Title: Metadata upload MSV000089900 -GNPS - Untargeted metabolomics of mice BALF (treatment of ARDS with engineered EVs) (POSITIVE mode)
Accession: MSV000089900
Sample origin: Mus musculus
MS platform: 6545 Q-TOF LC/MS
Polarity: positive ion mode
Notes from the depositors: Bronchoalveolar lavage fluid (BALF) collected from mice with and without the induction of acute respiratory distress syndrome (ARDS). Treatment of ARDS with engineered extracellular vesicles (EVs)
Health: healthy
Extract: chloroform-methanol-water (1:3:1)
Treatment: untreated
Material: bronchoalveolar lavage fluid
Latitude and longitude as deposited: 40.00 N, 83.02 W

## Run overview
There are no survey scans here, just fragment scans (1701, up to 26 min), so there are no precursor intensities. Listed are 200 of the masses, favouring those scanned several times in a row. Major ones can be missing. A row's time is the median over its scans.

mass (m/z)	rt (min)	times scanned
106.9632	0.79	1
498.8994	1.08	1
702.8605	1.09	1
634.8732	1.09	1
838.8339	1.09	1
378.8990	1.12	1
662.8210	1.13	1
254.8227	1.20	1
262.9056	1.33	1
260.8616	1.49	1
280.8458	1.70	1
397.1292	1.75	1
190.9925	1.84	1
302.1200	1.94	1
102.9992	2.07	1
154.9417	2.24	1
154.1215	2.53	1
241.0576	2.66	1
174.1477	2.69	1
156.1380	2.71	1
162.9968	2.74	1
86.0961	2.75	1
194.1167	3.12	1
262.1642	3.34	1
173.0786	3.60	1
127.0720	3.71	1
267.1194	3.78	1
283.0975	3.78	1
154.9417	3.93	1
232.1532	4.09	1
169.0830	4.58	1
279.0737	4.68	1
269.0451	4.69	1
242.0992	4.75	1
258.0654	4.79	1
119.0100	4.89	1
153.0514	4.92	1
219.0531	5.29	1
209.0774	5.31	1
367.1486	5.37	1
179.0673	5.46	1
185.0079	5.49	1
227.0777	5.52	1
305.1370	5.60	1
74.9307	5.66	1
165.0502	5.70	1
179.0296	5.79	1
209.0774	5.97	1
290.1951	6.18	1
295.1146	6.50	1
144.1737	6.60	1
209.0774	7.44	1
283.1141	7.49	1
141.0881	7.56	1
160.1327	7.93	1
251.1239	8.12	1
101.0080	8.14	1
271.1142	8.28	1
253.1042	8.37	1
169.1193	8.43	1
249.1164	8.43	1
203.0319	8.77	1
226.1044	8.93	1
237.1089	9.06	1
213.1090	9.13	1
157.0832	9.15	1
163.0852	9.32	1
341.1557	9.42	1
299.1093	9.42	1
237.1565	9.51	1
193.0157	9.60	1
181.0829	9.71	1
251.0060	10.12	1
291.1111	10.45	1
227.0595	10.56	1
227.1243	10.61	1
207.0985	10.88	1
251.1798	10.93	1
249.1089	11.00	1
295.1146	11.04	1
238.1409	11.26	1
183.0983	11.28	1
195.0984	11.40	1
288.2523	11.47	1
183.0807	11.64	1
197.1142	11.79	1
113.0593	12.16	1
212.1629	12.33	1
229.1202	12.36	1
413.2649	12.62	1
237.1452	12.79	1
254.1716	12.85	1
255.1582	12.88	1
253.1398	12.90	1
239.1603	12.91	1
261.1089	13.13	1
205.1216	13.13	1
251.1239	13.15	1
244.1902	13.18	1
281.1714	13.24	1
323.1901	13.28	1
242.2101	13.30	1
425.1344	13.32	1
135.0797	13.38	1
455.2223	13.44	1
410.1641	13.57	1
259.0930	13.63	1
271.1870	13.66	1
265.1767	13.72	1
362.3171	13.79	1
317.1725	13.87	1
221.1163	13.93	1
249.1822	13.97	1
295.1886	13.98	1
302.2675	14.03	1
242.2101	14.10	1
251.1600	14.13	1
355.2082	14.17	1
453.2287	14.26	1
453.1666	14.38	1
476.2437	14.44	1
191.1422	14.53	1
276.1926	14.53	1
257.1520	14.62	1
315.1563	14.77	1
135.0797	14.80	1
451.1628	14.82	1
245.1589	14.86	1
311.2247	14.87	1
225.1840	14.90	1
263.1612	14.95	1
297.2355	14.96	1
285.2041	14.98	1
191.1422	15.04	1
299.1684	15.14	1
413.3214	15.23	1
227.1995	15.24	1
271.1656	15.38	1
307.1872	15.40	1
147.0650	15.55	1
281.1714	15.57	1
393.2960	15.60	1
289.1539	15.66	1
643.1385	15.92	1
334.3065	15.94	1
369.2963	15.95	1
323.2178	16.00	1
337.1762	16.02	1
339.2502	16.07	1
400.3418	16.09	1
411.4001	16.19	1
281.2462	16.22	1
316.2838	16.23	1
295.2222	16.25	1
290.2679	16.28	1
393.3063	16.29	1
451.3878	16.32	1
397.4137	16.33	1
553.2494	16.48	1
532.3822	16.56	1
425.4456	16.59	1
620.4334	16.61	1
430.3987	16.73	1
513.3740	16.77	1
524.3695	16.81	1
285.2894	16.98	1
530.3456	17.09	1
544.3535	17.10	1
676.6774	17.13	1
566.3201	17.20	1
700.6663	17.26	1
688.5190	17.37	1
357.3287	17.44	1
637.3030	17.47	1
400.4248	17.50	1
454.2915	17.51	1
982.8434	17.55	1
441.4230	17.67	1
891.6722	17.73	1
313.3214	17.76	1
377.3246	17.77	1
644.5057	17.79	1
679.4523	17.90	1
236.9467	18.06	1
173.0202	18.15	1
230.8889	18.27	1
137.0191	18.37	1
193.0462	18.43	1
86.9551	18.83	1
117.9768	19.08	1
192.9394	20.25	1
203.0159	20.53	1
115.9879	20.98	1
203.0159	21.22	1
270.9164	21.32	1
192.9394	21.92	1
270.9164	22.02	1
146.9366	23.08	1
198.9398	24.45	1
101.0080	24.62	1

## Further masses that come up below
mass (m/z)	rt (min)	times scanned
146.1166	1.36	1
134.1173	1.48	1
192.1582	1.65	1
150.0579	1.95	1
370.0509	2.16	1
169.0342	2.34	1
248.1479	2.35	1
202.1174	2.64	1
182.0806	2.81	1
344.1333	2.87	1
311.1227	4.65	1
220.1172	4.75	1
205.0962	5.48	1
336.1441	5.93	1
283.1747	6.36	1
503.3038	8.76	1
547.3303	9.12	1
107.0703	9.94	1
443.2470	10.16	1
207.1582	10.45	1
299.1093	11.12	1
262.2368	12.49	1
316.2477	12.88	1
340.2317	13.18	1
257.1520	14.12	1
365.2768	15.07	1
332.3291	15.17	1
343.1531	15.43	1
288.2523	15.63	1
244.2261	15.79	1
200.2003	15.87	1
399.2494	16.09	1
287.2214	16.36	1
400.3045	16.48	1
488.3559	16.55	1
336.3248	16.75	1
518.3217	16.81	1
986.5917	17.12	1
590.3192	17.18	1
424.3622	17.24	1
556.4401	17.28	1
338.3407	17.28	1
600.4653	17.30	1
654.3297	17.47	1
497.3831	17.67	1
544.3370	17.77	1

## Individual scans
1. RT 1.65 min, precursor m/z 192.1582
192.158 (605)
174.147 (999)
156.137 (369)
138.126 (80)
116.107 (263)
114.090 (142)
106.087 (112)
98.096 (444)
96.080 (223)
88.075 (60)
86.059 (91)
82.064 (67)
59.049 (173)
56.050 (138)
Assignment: [M+H]+ of C9H21NO3, probably Triisopropanolamine, CC(O)CN(CC(C)O)CC(C)O. Confidence 0.86. Class: Organonitrogen compounds.
Peaks: 56.050: C3H6N+; 59.049: C3H7O+; 82.064: C5H8N+; 86.059: C4H8NO+; 88.075: C4H10NO+; 96.080: C6H10N+; 98.096: C6H12N+; 116.107: C6H14NO+ (C3H8O2 lost); 138.126: C9H16N+ (3 H2O lost); 156.137: C9H18NO+ (2 H2O lost); 192.158: C9H22NO3+ precursor
Ranked candidates for C9H21NO3 [M+H]+: Triisopropanolamine, CC(O)CN(CC(C)O)CC(C)O (86%); none of these (14%)

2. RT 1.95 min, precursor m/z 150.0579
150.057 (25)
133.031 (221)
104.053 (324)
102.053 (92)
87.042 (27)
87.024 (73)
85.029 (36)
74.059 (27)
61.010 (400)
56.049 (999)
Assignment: Methionine, C5H11NO2S, [M+H]+, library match (level 2). SMILES CSCCC(N)C(=O)O. Compound class: Carboxylic acids and derivatives.
Peaks: 56.049: C3H6N+ (C2H6O2S lost); 61.010: C2H5S+ (C3H7NO2 lost); 104.053: C4H10NS+ (CH2O2 lost); 133.031: C5H9O2S+ (NH3 lost); 150.057: C5H12NO2S+ precursor

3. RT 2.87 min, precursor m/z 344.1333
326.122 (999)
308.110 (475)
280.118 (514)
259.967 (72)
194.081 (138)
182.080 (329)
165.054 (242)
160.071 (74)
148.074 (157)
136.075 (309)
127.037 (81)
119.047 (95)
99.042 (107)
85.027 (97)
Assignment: Likely N-Fructosyl tyrosine, O=C(O)C(Cc1ccc(O)cc1)NCC1(O)OC(CO)C(O)C1O or a close isomer (C15H21NO8, [M+H]+). Confidence 0.83. Class: Carboxylic acids and derivatives.
Peaks: 85.027: C4H5O2+; 136.075: C8H10NO+; 148.074: C9H10NO+; 165.054: C9H9O3+; 182.080: C9H12NO3+; 194.081: C10H12NO3+; 280.118: C14H18NO5+ (CH2O2 + H2O lost); 308.110: C15H18NO6+ (2 H2O lost); 326.122: C15H20NO7+ (H2O lost)
Ranked candidates for C15H21NO8 [M+H]+: N-Fructosyl tyrosine, O=C(O)C(Cc1ccc(O)cc1)NCC1(O)OC(CO)C(O)C1O (26%); N-(1-deoxy-fructopyranos-1-yl)-tyrosine betaine, O=C(O)C(Cc1ccc(O)cc1)NCC1(O)OCC(O)C(O)C1O (15%); O=C(O)C(Cc1ccc(O)cc1)NCC(=O)C(O)C(O)C(O)CO (3%); none of these (56%)

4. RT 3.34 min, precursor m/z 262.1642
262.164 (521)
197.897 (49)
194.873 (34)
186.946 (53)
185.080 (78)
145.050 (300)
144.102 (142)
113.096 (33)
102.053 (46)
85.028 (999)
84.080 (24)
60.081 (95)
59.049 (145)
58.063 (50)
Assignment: Lipid: CAR 5:0;O (C12H23NO5, [M+H]+).
Peaks: 59.049: C3H7O+; 60.081: C3H10N+; 85.028: C4H5O2+; 144.102: C7H14NO2+; 145.050: C6H9O4+; 185.080: C9H13O4+; 262.164: C12H24NO5+ precursor

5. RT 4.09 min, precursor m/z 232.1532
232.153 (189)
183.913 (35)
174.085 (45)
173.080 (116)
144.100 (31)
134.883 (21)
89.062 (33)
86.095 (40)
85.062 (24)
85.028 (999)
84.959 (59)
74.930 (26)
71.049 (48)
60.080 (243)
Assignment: C11H22NO4, seen as [M]+: CAR 4:0. Class: acylcarnitine.
Peaks: 60.080: C3H10N+; 71.049: C4H7O+; 85.028: C4H5O2+; 173.080: C8H13O4+ (C3H9N lost); 232.153: C11H22NO4+ precursor

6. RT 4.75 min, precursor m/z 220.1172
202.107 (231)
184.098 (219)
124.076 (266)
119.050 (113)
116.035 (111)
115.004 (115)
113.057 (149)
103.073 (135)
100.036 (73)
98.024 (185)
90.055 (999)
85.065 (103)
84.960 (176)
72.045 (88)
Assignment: [M+H]+ of C9H17NO5, probably pantothenic acid, CC(C)(CO)C(O)C(=O)NCCC(=O)O. Confidence 0.87. Class: Organooxygen compounds. A better scan would help confirm this.
Peaks: 72.045: C3H6NO+; 85.065: C5H9O+; 90.055: C3H8NO2+; 119.050: C8H7O+; 124.076: C7H10NO+; 202.107: C9H16NO4+ (H2O lost)
Ranked candidates for C9H17NO5 [M+H]+: pantothenic acid, CC(C)(CO)C(O)C(=O)NCCC(=O)O (87%); none of these (13%)

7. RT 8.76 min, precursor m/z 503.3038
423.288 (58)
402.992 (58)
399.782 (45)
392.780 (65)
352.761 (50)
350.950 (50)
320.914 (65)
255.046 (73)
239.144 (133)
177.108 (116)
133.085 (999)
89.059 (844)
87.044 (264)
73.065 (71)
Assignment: [M+H]+ of C22H46O12, probably undecaethylene glycol, OCCOCCOCCOCCOCCOCCOCCOCCOCCOCCOCCO. Confidence 0.70. Class: Organooxygen compounds.
Peaks: 73.065: C4H9O+; 87.044: C4H7O2+; 89.059: C4H9O2+; 133.085: C6H13O3+; 239.144: C17H19O+
Ranked candidates for C22H46O12 [M+H]+: undecaethylene glycol, OCCOCCOCCOCCOCCOCCOCCOCCOCCOCCOCCO (70%); none of these (30%)

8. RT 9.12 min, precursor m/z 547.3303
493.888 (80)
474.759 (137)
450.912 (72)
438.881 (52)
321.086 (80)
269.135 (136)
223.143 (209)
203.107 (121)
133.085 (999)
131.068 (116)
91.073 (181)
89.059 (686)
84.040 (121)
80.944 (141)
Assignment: [M+H]+ of C24H50O13, probably dodecaethylene glycol, OCCOCCOCCOCCOCCOCCOCCOCCOCCOCCOCCOCCO. Confidence 0.83. Class: Organooxygen compounds.
Peaks: 89.059: C4H9O2+; 133.085: C6H13O3+
Ranked candidates for C24H50O13 [M+H]+: dodecaethylene glycol, OCCOCCOCCOCCOCCOCCOCCOCCOCCOCCOCCOCCO (83%); OCCOCCOCCOCCOCCOCCCCOCCOCCOCCOCCOCCOO (3%); none of these (14%)

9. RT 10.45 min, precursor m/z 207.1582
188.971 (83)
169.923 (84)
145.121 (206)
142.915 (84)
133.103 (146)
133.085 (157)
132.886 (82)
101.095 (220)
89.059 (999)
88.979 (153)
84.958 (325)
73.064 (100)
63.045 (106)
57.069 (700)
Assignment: [M+H]+ of C10H22O4; best candidate, uncertain: Triethylene glycol monobutyl ether, CCCCOCCOCCOCCO. Confidence 0.58.
Peaks: 57.069: C4H9+; 73.064: C4H9O+; 89.059: C4H9O2+; 101.095: C6H13O+; 133.085: C6H13O3+ (C4H10O lost); 145.121: C8H17O2+ (C2H6O2 lost)
Ranked candidates for C10H22O4 [M+H]+: Triethylene glycol monobutyl ether, CCCCOCCOCCOCCO (58%); none of these (42%)

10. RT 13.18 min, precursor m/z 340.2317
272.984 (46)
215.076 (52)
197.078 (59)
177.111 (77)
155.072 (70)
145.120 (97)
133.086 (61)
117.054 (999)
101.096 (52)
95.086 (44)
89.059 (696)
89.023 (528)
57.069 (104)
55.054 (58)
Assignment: [M+NH4]+ of C15H30O7, probably 2-[2-[2-(2-butoxyethoxy)ethoxy]ethoxy]ethyl ethyl carbonate, CCCCOCCOCCOCCOCCOC(=O)OCC. Confidence 0.73. Class: Organic carbonic acids and derivatives.
Peaks: 55.054: C4H7+; 57.069: C4H9+; 89.023: C3H5O3+; 89.059: C4H9O2+; 95.086: C7H11+; 101.096: C6H13O+; 117.054: C5H9O3+; 133.086: C6H13O3+; 177.111: C8H17O4+
Ranked candidates for C15H30O7 [M+NH4]+: 2-[2-[2-(2-butoxyethoxy)ethoxy]ethoxy]ethyl ethyl carbonate, CCCCOCCOCCOCCOCCOC(=O)OCC (73%); none of these (27%)

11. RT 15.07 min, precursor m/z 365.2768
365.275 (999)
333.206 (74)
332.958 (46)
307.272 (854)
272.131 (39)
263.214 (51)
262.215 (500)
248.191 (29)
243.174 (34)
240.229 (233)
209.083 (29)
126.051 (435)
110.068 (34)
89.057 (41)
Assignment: [M+Na]+ of C19H38N2O3; a weak lead is Lauramidopropyl betaine, CCCCCCCCCCCC(=O)NCCC[N+](C)(C)CC(=O)[O-] or something close to it. A better scan would help confirm this. Confidence 0.53.

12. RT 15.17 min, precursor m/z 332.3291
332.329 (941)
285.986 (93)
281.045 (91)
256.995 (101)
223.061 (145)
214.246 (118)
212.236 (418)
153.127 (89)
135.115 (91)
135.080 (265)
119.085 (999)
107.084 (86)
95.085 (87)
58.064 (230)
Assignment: Likely Benzyl-dimethyl-tetradecylammonium, CCCCCCCCCCCCCC[N+](C)(C)Cc1ccccc1 or a close isomer (C23H42N, [M]+). Confidence 0.89.
Peaks: 58.064: C3H8N+; 95.085: C7H11+; 107.084: C8H11+; 119.085: C9H11+; 212.236: C14H30N+; 332.329: C23H42N+ precursor
Ranked candidates for C23H42N [M]+: Benzyl-dimethyl-tetradecylammonium, CCCCCCCCCCCCCC[N+](C)(C)Cc1ccccc1 (10%); dodecyl-[(3-ethylphenyl)methyl]-dimethylazanium, CCCCCCCCCCCC[N+](C)(C)Cc1cccc(CC)c1 (10%); dodecyl-[(4-ethylphenyl)methyl]-dimethylazanium, CCCCCCCCCCCC[N+](C)(C)Cc1ccc(CC)cc1 (5%); none of these (75%)

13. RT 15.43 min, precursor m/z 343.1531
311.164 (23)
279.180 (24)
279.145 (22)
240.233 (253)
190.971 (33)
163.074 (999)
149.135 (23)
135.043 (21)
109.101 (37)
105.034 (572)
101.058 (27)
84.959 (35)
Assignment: [M+H]+ of C20H22O5; best candidate, uncertain: Di(propylene glycol) dibenzoate, CC(COCC(C)OC(=O)c1ccccc1)OC(=O)c1ccccc1. Confidence 0.58. Class: Benzene and substituted derivatives.
Peaks: 105.034: C7H5O+; 163.074: C10H11O2+
Ranked candidates for C20H22O5 [M+H]+: Di(propylene glycol) dibenzoate, CC(COCC(C)OC(=O)c1ccccc1)OC(=O)c1ccccc1 (58%); 2-(2-benzoyloxypropoxy)propyl benzoate, CC(COC(=O)c1ccccc1)OCC(C)OC(=O)c1ccccc1 (11%); 3-(3-benzoyloxypropoxy)propyl benzoate, O=C(OCCCOCCCOC(=O)c1ccccc1)c1ccccc1 (10%); 2-(1-benzoyloxypropan-2-yloxy)propyl benzoate, CC(COC(=O)c1ccccc1)OC(C)COC(=O)c1ccccc1 (9%); none of these (12%)

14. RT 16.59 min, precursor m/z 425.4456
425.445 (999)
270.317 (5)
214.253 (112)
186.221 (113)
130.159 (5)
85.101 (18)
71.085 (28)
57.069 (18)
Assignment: Likely 1-dodecyl-3-tetradecylurea, CCCCCCCCCCCCCCNC(=O)NCCCCCCCCCCCC or a close isomer (C27H56N2O, [M+H]+). Confidence 0.74. Class: Organic carbonic acids and derivatives.
Peaks: 57.069: C4H9+; 71.085: C5H11+; 85.101: C6H13+; 130.159: C8H20N+; 186.221: C12H28N+; 214.253: C14H32N+; 425.445: C27H57N2O+ precursor

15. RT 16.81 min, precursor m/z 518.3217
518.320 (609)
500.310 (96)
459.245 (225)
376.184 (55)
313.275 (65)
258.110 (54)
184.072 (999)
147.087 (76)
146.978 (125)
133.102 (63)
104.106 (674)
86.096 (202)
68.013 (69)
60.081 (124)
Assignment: Likely the lipid LPC 18:3 (C26H48NO7P, [M+H]+). Confidence 0.75.
Peaks: 60.081: C3H10N+; 68.013: C3H2NO+; 86.096: C5H12N+; 104.106: C5H14NO+; 184.072: C5H15NO4P+; 500.310: C26H47NO6P+ (H2O lost); 518.320: C26H49NO7P+ precursor

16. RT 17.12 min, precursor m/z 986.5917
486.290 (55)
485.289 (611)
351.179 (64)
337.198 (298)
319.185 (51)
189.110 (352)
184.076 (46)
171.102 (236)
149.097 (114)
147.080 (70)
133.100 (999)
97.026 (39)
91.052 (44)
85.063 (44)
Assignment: [2M+NH4]+ of C29H40O6, probably CCCc1ccc(C2OC(C(O)CO)C3OC(c4ccc(CCC)cc4)OC(CCC)C3O2)cc1. Another ion of the same compound would help confirm this. Confidence 0.73.
Peaks: 133.100: C10H13+; 147.080: C10H11O+; 171.102: C9H15O3+; 184.076: C12H10NO+; 189.110: C9H17O4+; 337.198: C19H29O5+; 351.179: C19H27O6+; 485.289: C29H41O6+; 486.290: C21H44NO11+

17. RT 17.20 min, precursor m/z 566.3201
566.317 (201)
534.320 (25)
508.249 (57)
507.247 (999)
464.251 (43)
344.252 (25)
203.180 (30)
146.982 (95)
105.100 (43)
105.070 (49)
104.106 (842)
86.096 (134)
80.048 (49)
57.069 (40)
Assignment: Likely the lipid LPC 20:4 (C28H50NO7P, [M+Na]+). Confidence 0.86.
Peaks: 80.048: C3H7NNa+; 86.096: C5H12N+; 104.106: C5H14NO+; 105.070: C8H9+; 507.247: C25H41NaO7P+ (C3H9N lost); 566.317: C28H50NNaO7P+ precursor

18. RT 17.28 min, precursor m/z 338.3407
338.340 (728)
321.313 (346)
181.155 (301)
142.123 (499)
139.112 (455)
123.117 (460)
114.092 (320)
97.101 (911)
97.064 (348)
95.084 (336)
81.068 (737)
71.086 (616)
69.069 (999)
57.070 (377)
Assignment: Likely the lipid FA 22:1 amide (C22H43NO, [M+H]+). Confidence 0.87.
Peaks: 57.070: C4H9+; 69.069: C5H9+; 97.064: C6H9O+; 97.101: C7H13+; 123.117: C9H15+; 139.112: C9H15O+; 321.313: C22H41O+ (NH3 lost); 338.340: C22H44NO+ precursor

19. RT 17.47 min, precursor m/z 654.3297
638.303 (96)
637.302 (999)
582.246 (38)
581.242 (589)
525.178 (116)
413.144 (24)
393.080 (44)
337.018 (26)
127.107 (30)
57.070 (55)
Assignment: [M+NH4]+ of C33H50O8P2; best candidate, uncertain: CC(C)(C)c1ccc(OP2(=O)OCC3(CO2)COP(=O)(Oc2ccc(C(C)(C)C)cc2C(C)(C)C)OC3)c(C(C)(C)C)c1. A better scan would help confirm this. Confidence 0.58.
Peaks: 57.070: C4H9+; 525.178: C25H35O8P2+; 581.242: C29H43O8P2+ (C4H11N lost); 637.302: C33H51O8P2+ (NH3 lost)
Ranked candidates for C33H50O8P2 [M+NH4]+: CC(C)(C)c1ccc(OP2(=O)OCC3(CO2)COP(=O)(Oc2ccc(C(C)(C)C)cc2C(C)(C)C)OC3)c(C(C)(C)C)c1 (58%); none of these (42%)

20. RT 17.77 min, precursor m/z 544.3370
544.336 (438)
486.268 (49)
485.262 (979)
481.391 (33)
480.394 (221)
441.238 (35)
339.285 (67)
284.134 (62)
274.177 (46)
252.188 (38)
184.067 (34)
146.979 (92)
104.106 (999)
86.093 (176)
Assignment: [M+Na]+ of C26H52NO7P. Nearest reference: LPC 18:1; the fit is partial. Belongs to lysophosphatidylcholine.
Peaks: 104.106: C5H14NO+; 339.285: C19H40NaO3+; 485.262: C23H43NaO7P+ (C3H9N lost); 544.336: C26H52NNaO7P+ precursor

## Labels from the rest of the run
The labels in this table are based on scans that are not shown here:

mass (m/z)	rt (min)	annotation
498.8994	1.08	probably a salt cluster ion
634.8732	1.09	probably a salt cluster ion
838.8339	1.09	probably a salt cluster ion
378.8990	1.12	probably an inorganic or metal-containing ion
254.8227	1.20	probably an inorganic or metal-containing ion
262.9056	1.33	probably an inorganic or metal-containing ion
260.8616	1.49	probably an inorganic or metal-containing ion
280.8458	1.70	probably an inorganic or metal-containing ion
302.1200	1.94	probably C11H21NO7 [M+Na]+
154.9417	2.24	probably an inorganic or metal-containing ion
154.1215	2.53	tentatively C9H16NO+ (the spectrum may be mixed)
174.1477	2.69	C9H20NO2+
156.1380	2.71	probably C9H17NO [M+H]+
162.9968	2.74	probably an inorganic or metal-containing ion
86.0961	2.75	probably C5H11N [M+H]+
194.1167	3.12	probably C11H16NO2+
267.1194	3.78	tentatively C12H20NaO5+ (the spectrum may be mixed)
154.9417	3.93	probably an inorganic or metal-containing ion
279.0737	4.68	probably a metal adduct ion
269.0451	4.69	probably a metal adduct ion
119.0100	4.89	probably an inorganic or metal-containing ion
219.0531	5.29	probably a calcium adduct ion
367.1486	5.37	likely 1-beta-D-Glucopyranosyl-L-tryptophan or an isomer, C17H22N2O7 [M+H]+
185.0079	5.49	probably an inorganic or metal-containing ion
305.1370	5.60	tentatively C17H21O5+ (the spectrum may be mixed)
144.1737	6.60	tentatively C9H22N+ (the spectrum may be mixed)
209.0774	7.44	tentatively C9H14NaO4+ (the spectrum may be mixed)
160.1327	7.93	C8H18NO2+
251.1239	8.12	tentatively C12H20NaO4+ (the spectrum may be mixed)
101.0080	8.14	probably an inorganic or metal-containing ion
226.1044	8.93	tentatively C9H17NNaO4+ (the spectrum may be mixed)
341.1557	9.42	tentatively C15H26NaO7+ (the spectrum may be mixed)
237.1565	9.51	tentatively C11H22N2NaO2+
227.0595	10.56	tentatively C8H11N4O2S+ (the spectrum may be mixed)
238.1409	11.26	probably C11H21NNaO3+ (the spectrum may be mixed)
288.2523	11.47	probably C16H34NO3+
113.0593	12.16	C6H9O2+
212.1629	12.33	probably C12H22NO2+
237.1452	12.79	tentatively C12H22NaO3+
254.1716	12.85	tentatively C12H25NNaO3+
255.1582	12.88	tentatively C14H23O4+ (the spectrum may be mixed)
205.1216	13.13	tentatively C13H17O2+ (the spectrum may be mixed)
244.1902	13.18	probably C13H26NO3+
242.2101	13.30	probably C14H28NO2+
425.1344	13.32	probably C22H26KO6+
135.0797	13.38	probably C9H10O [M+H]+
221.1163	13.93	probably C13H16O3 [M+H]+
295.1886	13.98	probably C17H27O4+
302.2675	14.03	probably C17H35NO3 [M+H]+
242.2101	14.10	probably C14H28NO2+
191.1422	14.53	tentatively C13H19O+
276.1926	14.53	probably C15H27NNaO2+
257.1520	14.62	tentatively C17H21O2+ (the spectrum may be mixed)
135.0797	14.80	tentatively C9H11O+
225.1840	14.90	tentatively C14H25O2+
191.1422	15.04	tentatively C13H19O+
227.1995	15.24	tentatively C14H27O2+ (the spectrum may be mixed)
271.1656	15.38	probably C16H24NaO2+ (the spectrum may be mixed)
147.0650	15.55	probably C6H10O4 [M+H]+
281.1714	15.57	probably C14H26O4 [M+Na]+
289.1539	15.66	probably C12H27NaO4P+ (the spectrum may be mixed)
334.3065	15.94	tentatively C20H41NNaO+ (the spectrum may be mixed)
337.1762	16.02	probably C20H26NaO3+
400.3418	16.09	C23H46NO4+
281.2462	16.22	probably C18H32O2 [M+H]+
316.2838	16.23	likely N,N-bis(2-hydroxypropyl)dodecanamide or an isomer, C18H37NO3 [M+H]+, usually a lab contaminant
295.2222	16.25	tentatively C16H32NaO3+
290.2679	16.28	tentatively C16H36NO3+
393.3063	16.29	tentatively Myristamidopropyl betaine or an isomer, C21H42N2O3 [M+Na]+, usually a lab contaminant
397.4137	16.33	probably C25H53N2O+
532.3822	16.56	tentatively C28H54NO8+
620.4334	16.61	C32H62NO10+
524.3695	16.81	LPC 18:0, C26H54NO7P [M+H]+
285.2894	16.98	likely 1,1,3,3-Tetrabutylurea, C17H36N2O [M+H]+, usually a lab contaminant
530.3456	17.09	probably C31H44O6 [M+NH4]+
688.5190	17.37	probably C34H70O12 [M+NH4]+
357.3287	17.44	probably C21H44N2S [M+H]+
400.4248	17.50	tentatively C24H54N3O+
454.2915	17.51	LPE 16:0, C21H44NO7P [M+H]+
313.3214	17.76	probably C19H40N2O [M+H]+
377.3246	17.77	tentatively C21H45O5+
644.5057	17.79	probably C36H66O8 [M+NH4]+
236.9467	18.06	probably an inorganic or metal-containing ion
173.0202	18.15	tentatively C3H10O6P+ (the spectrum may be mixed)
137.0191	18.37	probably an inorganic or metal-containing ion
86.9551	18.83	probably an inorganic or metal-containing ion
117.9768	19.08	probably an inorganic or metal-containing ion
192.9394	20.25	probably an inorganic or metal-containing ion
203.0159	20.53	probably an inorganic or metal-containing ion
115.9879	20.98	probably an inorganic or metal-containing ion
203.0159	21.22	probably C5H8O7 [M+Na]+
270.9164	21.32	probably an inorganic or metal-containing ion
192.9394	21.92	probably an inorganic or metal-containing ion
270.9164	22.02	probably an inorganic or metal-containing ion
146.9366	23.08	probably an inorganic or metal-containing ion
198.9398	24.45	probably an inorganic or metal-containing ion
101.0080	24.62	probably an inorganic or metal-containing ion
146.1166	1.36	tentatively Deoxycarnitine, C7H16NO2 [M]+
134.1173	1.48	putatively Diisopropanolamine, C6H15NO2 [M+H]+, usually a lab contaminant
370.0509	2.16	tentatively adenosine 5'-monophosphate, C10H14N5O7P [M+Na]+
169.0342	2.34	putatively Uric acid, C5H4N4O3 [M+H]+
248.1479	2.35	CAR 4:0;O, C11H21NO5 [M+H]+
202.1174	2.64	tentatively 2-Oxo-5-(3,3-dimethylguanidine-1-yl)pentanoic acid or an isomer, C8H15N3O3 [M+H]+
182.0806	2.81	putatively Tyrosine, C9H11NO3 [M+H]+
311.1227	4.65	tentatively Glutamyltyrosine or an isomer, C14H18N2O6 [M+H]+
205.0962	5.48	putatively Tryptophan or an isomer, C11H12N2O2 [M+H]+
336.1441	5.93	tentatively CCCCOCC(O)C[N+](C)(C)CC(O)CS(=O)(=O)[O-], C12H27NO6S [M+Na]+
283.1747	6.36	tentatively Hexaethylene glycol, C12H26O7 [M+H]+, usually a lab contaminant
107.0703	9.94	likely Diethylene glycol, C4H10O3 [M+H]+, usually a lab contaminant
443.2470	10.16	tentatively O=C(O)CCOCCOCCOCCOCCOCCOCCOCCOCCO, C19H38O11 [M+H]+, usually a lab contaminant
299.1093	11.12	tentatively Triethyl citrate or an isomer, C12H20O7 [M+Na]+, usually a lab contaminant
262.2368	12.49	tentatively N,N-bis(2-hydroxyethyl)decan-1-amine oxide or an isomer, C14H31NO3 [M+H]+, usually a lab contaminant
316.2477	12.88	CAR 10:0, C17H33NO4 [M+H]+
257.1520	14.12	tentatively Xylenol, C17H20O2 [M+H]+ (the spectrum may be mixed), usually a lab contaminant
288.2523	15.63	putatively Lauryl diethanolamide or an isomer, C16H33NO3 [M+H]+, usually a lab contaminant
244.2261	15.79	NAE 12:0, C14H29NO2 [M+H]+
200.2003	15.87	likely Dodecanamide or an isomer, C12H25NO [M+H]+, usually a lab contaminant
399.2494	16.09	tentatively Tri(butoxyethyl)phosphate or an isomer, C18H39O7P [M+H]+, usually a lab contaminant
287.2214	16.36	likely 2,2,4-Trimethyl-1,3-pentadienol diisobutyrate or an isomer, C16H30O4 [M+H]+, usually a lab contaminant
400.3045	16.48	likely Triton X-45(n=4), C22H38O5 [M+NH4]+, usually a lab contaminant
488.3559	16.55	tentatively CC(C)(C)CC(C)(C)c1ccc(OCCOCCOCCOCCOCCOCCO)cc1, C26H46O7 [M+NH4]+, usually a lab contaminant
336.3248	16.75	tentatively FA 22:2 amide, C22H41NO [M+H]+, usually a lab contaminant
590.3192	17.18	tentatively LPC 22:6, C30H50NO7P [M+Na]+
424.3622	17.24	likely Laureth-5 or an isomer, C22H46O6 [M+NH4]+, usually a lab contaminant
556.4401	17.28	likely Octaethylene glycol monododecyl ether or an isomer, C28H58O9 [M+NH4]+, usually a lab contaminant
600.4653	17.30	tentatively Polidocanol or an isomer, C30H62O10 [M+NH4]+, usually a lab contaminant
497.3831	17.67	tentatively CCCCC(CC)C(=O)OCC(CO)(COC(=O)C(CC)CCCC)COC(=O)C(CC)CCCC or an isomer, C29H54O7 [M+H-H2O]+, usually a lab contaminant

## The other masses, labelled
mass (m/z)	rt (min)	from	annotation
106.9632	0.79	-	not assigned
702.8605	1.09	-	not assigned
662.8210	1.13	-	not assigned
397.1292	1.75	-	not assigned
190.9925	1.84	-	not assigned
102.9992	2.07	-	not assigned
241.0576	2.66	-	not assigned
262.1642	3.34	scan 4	CAR 5:0;O, C12H23NO5 [M+H]+
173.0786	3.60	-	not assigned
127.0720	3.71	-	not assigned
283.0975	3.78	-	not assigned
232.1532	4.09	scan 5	putatively CAR 4:0, C11H22NO4 [M]+
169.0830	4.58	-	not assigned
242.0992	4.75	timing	probably [M+Na]+ of the molecule that gives 220.1172 (likely pantothenic acid)
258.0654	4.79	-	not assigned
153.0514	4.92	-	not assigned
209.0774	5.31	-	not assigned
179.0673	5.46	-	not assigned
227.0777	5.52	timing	probably [M+Na]+ of the molecule that gives 205.0962 (putatively Tryptophan or an isomer)
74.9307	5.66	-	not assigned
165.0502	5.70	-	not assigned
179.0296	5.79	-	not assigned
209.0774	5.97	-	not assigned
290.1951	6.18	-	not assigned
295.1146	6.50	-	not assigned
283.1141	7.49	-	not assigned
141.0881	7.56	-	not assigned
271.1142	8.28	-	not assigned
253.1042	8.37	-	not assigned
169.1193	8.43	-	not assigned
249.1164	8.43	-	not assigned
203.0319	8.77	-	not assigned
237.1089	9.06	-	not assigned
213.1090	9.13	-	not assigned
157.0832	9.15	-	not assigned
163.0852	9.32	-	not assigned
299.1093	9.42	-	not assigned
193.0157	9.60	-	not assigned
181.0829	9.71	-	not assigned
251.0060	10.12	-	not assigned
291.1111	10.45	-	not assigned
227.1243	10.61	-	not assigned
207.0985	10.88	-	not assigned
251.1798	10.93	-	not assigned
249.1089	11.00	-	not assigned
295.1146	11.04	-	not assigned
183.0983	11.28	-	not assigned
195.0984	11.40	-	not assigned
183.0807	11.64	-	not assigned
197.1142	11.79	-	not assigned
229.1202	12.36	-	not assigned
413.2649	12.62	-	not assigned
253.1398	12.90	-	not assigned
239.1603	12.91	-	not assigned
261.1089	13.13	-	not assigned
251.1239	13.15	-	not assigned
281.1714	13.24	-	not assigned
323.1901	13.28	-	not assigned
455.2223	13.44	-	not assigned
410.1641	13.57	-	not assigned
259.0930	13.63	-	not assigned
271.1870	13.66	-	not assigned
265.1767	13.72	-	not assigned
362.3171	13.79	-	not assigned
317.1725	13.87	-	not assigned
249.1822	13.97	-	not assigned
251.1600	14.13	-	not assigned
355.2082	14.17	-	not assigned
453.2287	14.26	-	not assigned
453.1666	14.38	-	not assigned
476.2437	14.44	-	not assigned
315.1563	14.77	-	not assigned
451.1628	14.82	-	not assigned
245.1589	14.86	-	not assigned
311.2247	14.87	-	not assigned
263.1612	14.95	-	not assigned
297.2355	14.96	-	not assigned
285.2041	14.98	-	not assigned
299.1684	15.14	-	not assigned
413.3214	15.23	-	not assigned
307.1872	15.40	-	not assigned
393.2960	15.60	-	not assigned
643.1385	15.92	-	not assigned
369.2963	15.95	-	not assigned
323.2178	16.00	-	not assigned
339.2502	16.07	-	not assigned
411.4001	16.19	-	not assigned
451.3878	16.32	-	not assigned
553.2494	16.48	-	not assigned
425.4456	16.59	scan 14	likely 1-dodecyl-3-tetradecylurea or an isomer, C27H56N2O [M+H]+, usually a lab contaminant
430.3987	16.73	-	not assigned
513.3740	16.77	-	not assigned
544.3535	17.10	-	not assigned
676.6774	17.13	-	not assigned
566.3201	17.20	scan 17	likely LPC 20:4, C28H50NO7P [M+Na]+
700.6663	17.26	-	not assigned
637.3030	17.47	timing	probably [M+H]+ of the molecule that gives 654.3297 (C33H50O8P2), usually a lab contaminant
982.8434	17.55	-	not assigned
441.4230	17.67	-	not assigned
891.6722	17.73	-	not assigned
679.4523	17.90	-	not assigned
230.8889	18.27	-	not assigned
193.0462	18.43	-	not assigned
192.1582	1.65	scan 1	likely Triisopropanolamine, C9H21NO3 [M+H]+, usually a lab contaminant
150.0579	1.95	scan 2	putatively Methionine, C5H11NO2S [M+H]+
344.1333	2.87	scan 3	likely N-Fructosyl tyrosine or an isomer, C15H21NO8 [M+H]+
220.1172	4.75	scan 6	likely pantothenic acid, C9H17NO5 [M+H]+
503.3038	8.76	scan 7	likely undecaethylene glycol, C22H46O12 [M+H]+, usually a lab contaminant
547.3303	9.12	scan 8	likely dodecaethylene glycol, C24H50O13 [M+H]+, usually a lab contaminant
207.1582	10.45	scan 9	tentatively Triethylene glycol monobutyl ether, C10H22O4 [M+H]+, usually a lab contaminant
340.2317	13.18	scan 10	likely 2-[2-[2-(2-butoxyethoxy)ethoxy]ethoxy]ethyl ethyl carbonate, C15H30O7 [M+NH4]+, usually a lab contaminant
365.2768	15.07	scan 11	tentatively Lauramidopropyl betaine or an isomer, C19H38N2O3 [M+Na]+, usually a lab contaminant
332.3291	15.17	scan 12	likely Benzyl-dimethyl-tetradecylammonium or an isomer, C23H42N [M]+, usually a lab contaminant
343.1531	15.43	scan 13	tentatively Di(propylene glycol) dibenzoate, C20H22O5 [M+H]+, usually a lab contaminant
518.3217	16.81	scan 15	likely LPC 18:3, C26H48NO7P [M+H]+
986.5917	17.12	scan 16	likely CCCc1ccc(C2OC(C(O)CO)C3OC(c4ccc(CCC)cc4)OC(CCC)C3O2)cc1, C29H40O6 [2M+NH4]+
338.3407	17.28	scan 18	likely FA 22:1 amide, C22H43NO [M+H]+, usually a lab contaminant
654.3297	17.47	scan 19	tentatively CC(C)(C)c1ccc(OP2(=O)OCC3(CO2)COP(=O)(Oc2ccc(C(C)(C)C)cc2C(C)(C)C)OC3)c(C(C)(C)C)c1, C33H50O8P2 [M+NH4]+, usually a lab contaminant
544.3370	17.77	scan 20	tentatively LPC 18:1 or an isomer, C26H52NO7P [M+Na]+

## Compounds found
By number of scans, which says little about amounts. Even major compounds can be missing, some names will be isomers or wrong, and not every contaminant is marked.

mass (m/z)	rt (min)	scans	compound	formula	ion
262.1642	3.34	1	CAR 5:0;O	C12H23NO5	[M+H]+
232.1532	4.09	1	putatively CAR 4:0	C11H22NO4	[M]+
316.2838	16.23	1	likely N,N-bis(2-hydroxypropyl)dodecanamide or an isomer, usually a lab contaminant	C18H37NO3	[M+H]+
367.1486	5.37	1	likely 1-beta-D-Glucopyranosyl-L-tryptophan or an isomer	C17H22N2O7	[M+H]+
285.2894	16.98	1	likely 1,1,3,3-Tetrabutylurea, usually a lab contaminant	C17H36N2O	[M+H]+
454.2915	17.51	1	LPE 16:0	C21H44NO7P	[M+H]+
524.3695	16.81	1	LPC 18:0	C26H54NO7P	[M+H]+
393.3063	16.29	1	tentatively Myristamidopropyl betaine or an isomer, usually a lab contaminant	C21H42N2O3	[M+Na]+
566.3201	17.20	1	likely LPC 20:4	C28H50NO7P	[M+Na]+
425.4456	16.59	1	likely 1-dodecyl-3-tetradecylurea or an isomer, usually a lab contaminant	C27H56N2O	[M+H]+
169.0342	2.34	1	putatively Uric acid	C5H4N4O3	[M+H]+
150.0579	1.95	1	putatively Methionine	C5H11NO2S	[M+H]+
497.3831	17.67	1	tentatively CCCCC(CC)C(=O)OCC(CO)(COC(=O)C(CC)CCCC)COC(=O)C(CC)CCCC or an isomer, usually a lab contaminant	C29H54O7	[M+H-H2O]+
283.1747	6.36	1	tentatively Hexaethylene glycol, usually a lab contaminant	C12H26O7	[M+H]+
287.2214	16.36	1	likely 2,2,4-Trimethyl-1,3-pentadienol diisobutyrate or an isomer, usually a lab contaminant	C16H30O4	[M+H]+
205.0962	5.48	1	putatively Tryptophan or an isomer	C11H12N2O2	[M+H]+
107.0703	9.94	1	likely Diethylene glycol, usually a lab contaminant	C4H10O3	[M+H]+
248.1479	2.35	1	CAR 4:0;O	C11H21NO5	[M+H]+
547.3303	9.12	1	likely dodecaethylene glycol, usually a lab contaminant	C24H50O13	[M+H]+
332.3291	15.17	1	likely Benzyl-dimethyl-tetradecylammonium or an isomer, usually a lab contaminant	C23H42N	[M]+
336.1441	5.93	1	tentatively CCCCOCC(O)C[N+](C)(C)CC(O)CS(=O)(=O)[O-]	C12H27NO6S	[M+Na]+
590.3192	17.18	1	tentatively LPC 22:6	C30H50NO7P	[M+Na]+
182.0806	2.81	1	putatively Tyrosine	C9H11NO3	[M+H]+
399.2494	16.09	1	tentatively Tri(butoxyethyl)phosphate or an isomer, usually a lab contaminant	C18H39O7P	[M+H]+
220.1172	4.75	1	likely pantothenic acid	C9H17NO5	[M+H]+
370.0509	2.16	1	tentatively adenosine 5'-monophosphate	C10H14N5O7P	[M+Na]+
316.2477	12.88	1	CAR 10:0	C17H33NO4	[M+H]+
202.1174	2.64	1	tentatively 2-Oxo-5-(3,3-dimethylguanidine-1-yl)pentanoic acid or an isomer	C8H15N3O3	[M+H]+
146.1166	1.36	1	tentatively Deoxycarnitine	C7H16NO2	[M]+
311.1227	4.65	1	tentatively Glutamyltyrosine or an isomer	C14H18N2O6	[M+H]+
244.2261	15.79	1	NAE 12:0	C14H29NO2	[M+H]+
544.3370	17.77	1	tentatively LPC 18:1 or an isomer	C26H52NO7P	[M+Na]+
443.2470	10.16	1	tentatively O=C(O)CCOCCOCCOCCOCCOCCOCCOCCOCCO, usually a lab contaminant	C19H38O11	[M+H]+
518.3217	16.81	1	likely LPC 18:3	C26H48NO7P	[M+H]+
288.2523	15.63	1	putatively Lauryl diethanolamide or an isomer, usually a lab contaminant	C16H33NO3	[M+H]+
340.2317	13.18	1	likely 2-[2-[2-(2-butoxyethoxy)ethoxy]ethoxy]ethyl ethyl carbonate, usually a lab contaminant	C15H30O7	[M+NH4]+
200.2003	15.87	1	likely Dodecanamide or an isomer, usually a lab contaminant	C12H25NO	[M+H]+
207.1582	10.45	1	tentatively Triethylene glycol monobutyl ether, usually a lab contaminant	C10H22O4	[M+H]+
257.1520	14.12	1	tentatively Xylenol (the spectrum may be mixed), usually a lab contaminant	C17H20O2	[M+H]+
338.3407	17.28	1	likely FA 22:1 amide, usually a lab contaminant	C22H43NO	[M+H]+
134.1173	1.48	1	putatively Diisopropanolamine, usually a lab contaminant	C6H15NO2	[M+H]+
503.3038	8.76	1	likely undecaethylene glycol, usually a lab contaminant	C22H46O12	[M+H]+
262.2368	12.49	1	tentatively N,N-bis(2-hydroxyethyl)decan-1-amine oxide or an isomer, usually a lab contaminant	C14H31NO3	[M+H]+
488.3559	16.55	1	tentatively CC(C)(C)CC(C)(C)c1ccc(OCCOCCOCCOCCOCCOCCO)cc1, usually a lab contaminant	C26H46O7	[M+NH4]+
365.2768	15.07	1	tentatively Lauramidopropyl betaine or an isomer, usually a lab contaminant	C19H38N2O3	[M+Na]+
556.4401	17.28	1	likely Octaethylene glycol monododecyl ether or an isomer, usually a lab contaminant	C28H58O9	[M+NH4]+
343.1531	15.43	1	tentatively Di(propylene glycol) dibenzoate, usually a lab contaminant	C20H22O5	[M+H]+
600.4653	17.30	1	tentatively Polidocanol or an isomer, usually a lab contaminant	C30H62O10	[M+NH4]+
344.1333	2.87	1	likely N-Fructosyl tyrosine or an isomer	C15H21NO8	[M+H]+
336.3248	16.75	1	tentatively FA 22:2 amide, usually a lab contaminant	C22H41NO	[M+H]+
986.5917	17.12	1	likely CCCc1ccc(C2OC(C(O)CO)C3OC(c4ccc(CCC)cc4)OC(CCC)C3O2)cc1	C29H40O6	[2M+NH4]+
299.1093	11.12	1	tentatively Triethyl citrate or an isomer, usually a lab contaminant	C12H20O7	[M+Na]+
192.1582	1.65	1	likely Triisopropanolamine, usually a lab contaminant	C9H21NO3	[M+H]+
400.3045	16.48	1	likely Triton X-45(n=4), usually a lab contaminant	C22H38O5	[M+NH4]+
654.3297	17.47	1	tentatively CC(C)(C)c1ccc(OP2(=O)OCC3(CO2)COP(=O)(Oc2ccc(C(C)(C)C)cc2C(C)(C)C)OC3)c(C(C)(C)C)c1, usually a lab contaminant	C33H50O8P2	[M+NH4]+
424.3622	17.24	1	likely Laureth-5 or an isomer, usually a lab contaminant	C22H46O6	[M+NH4]+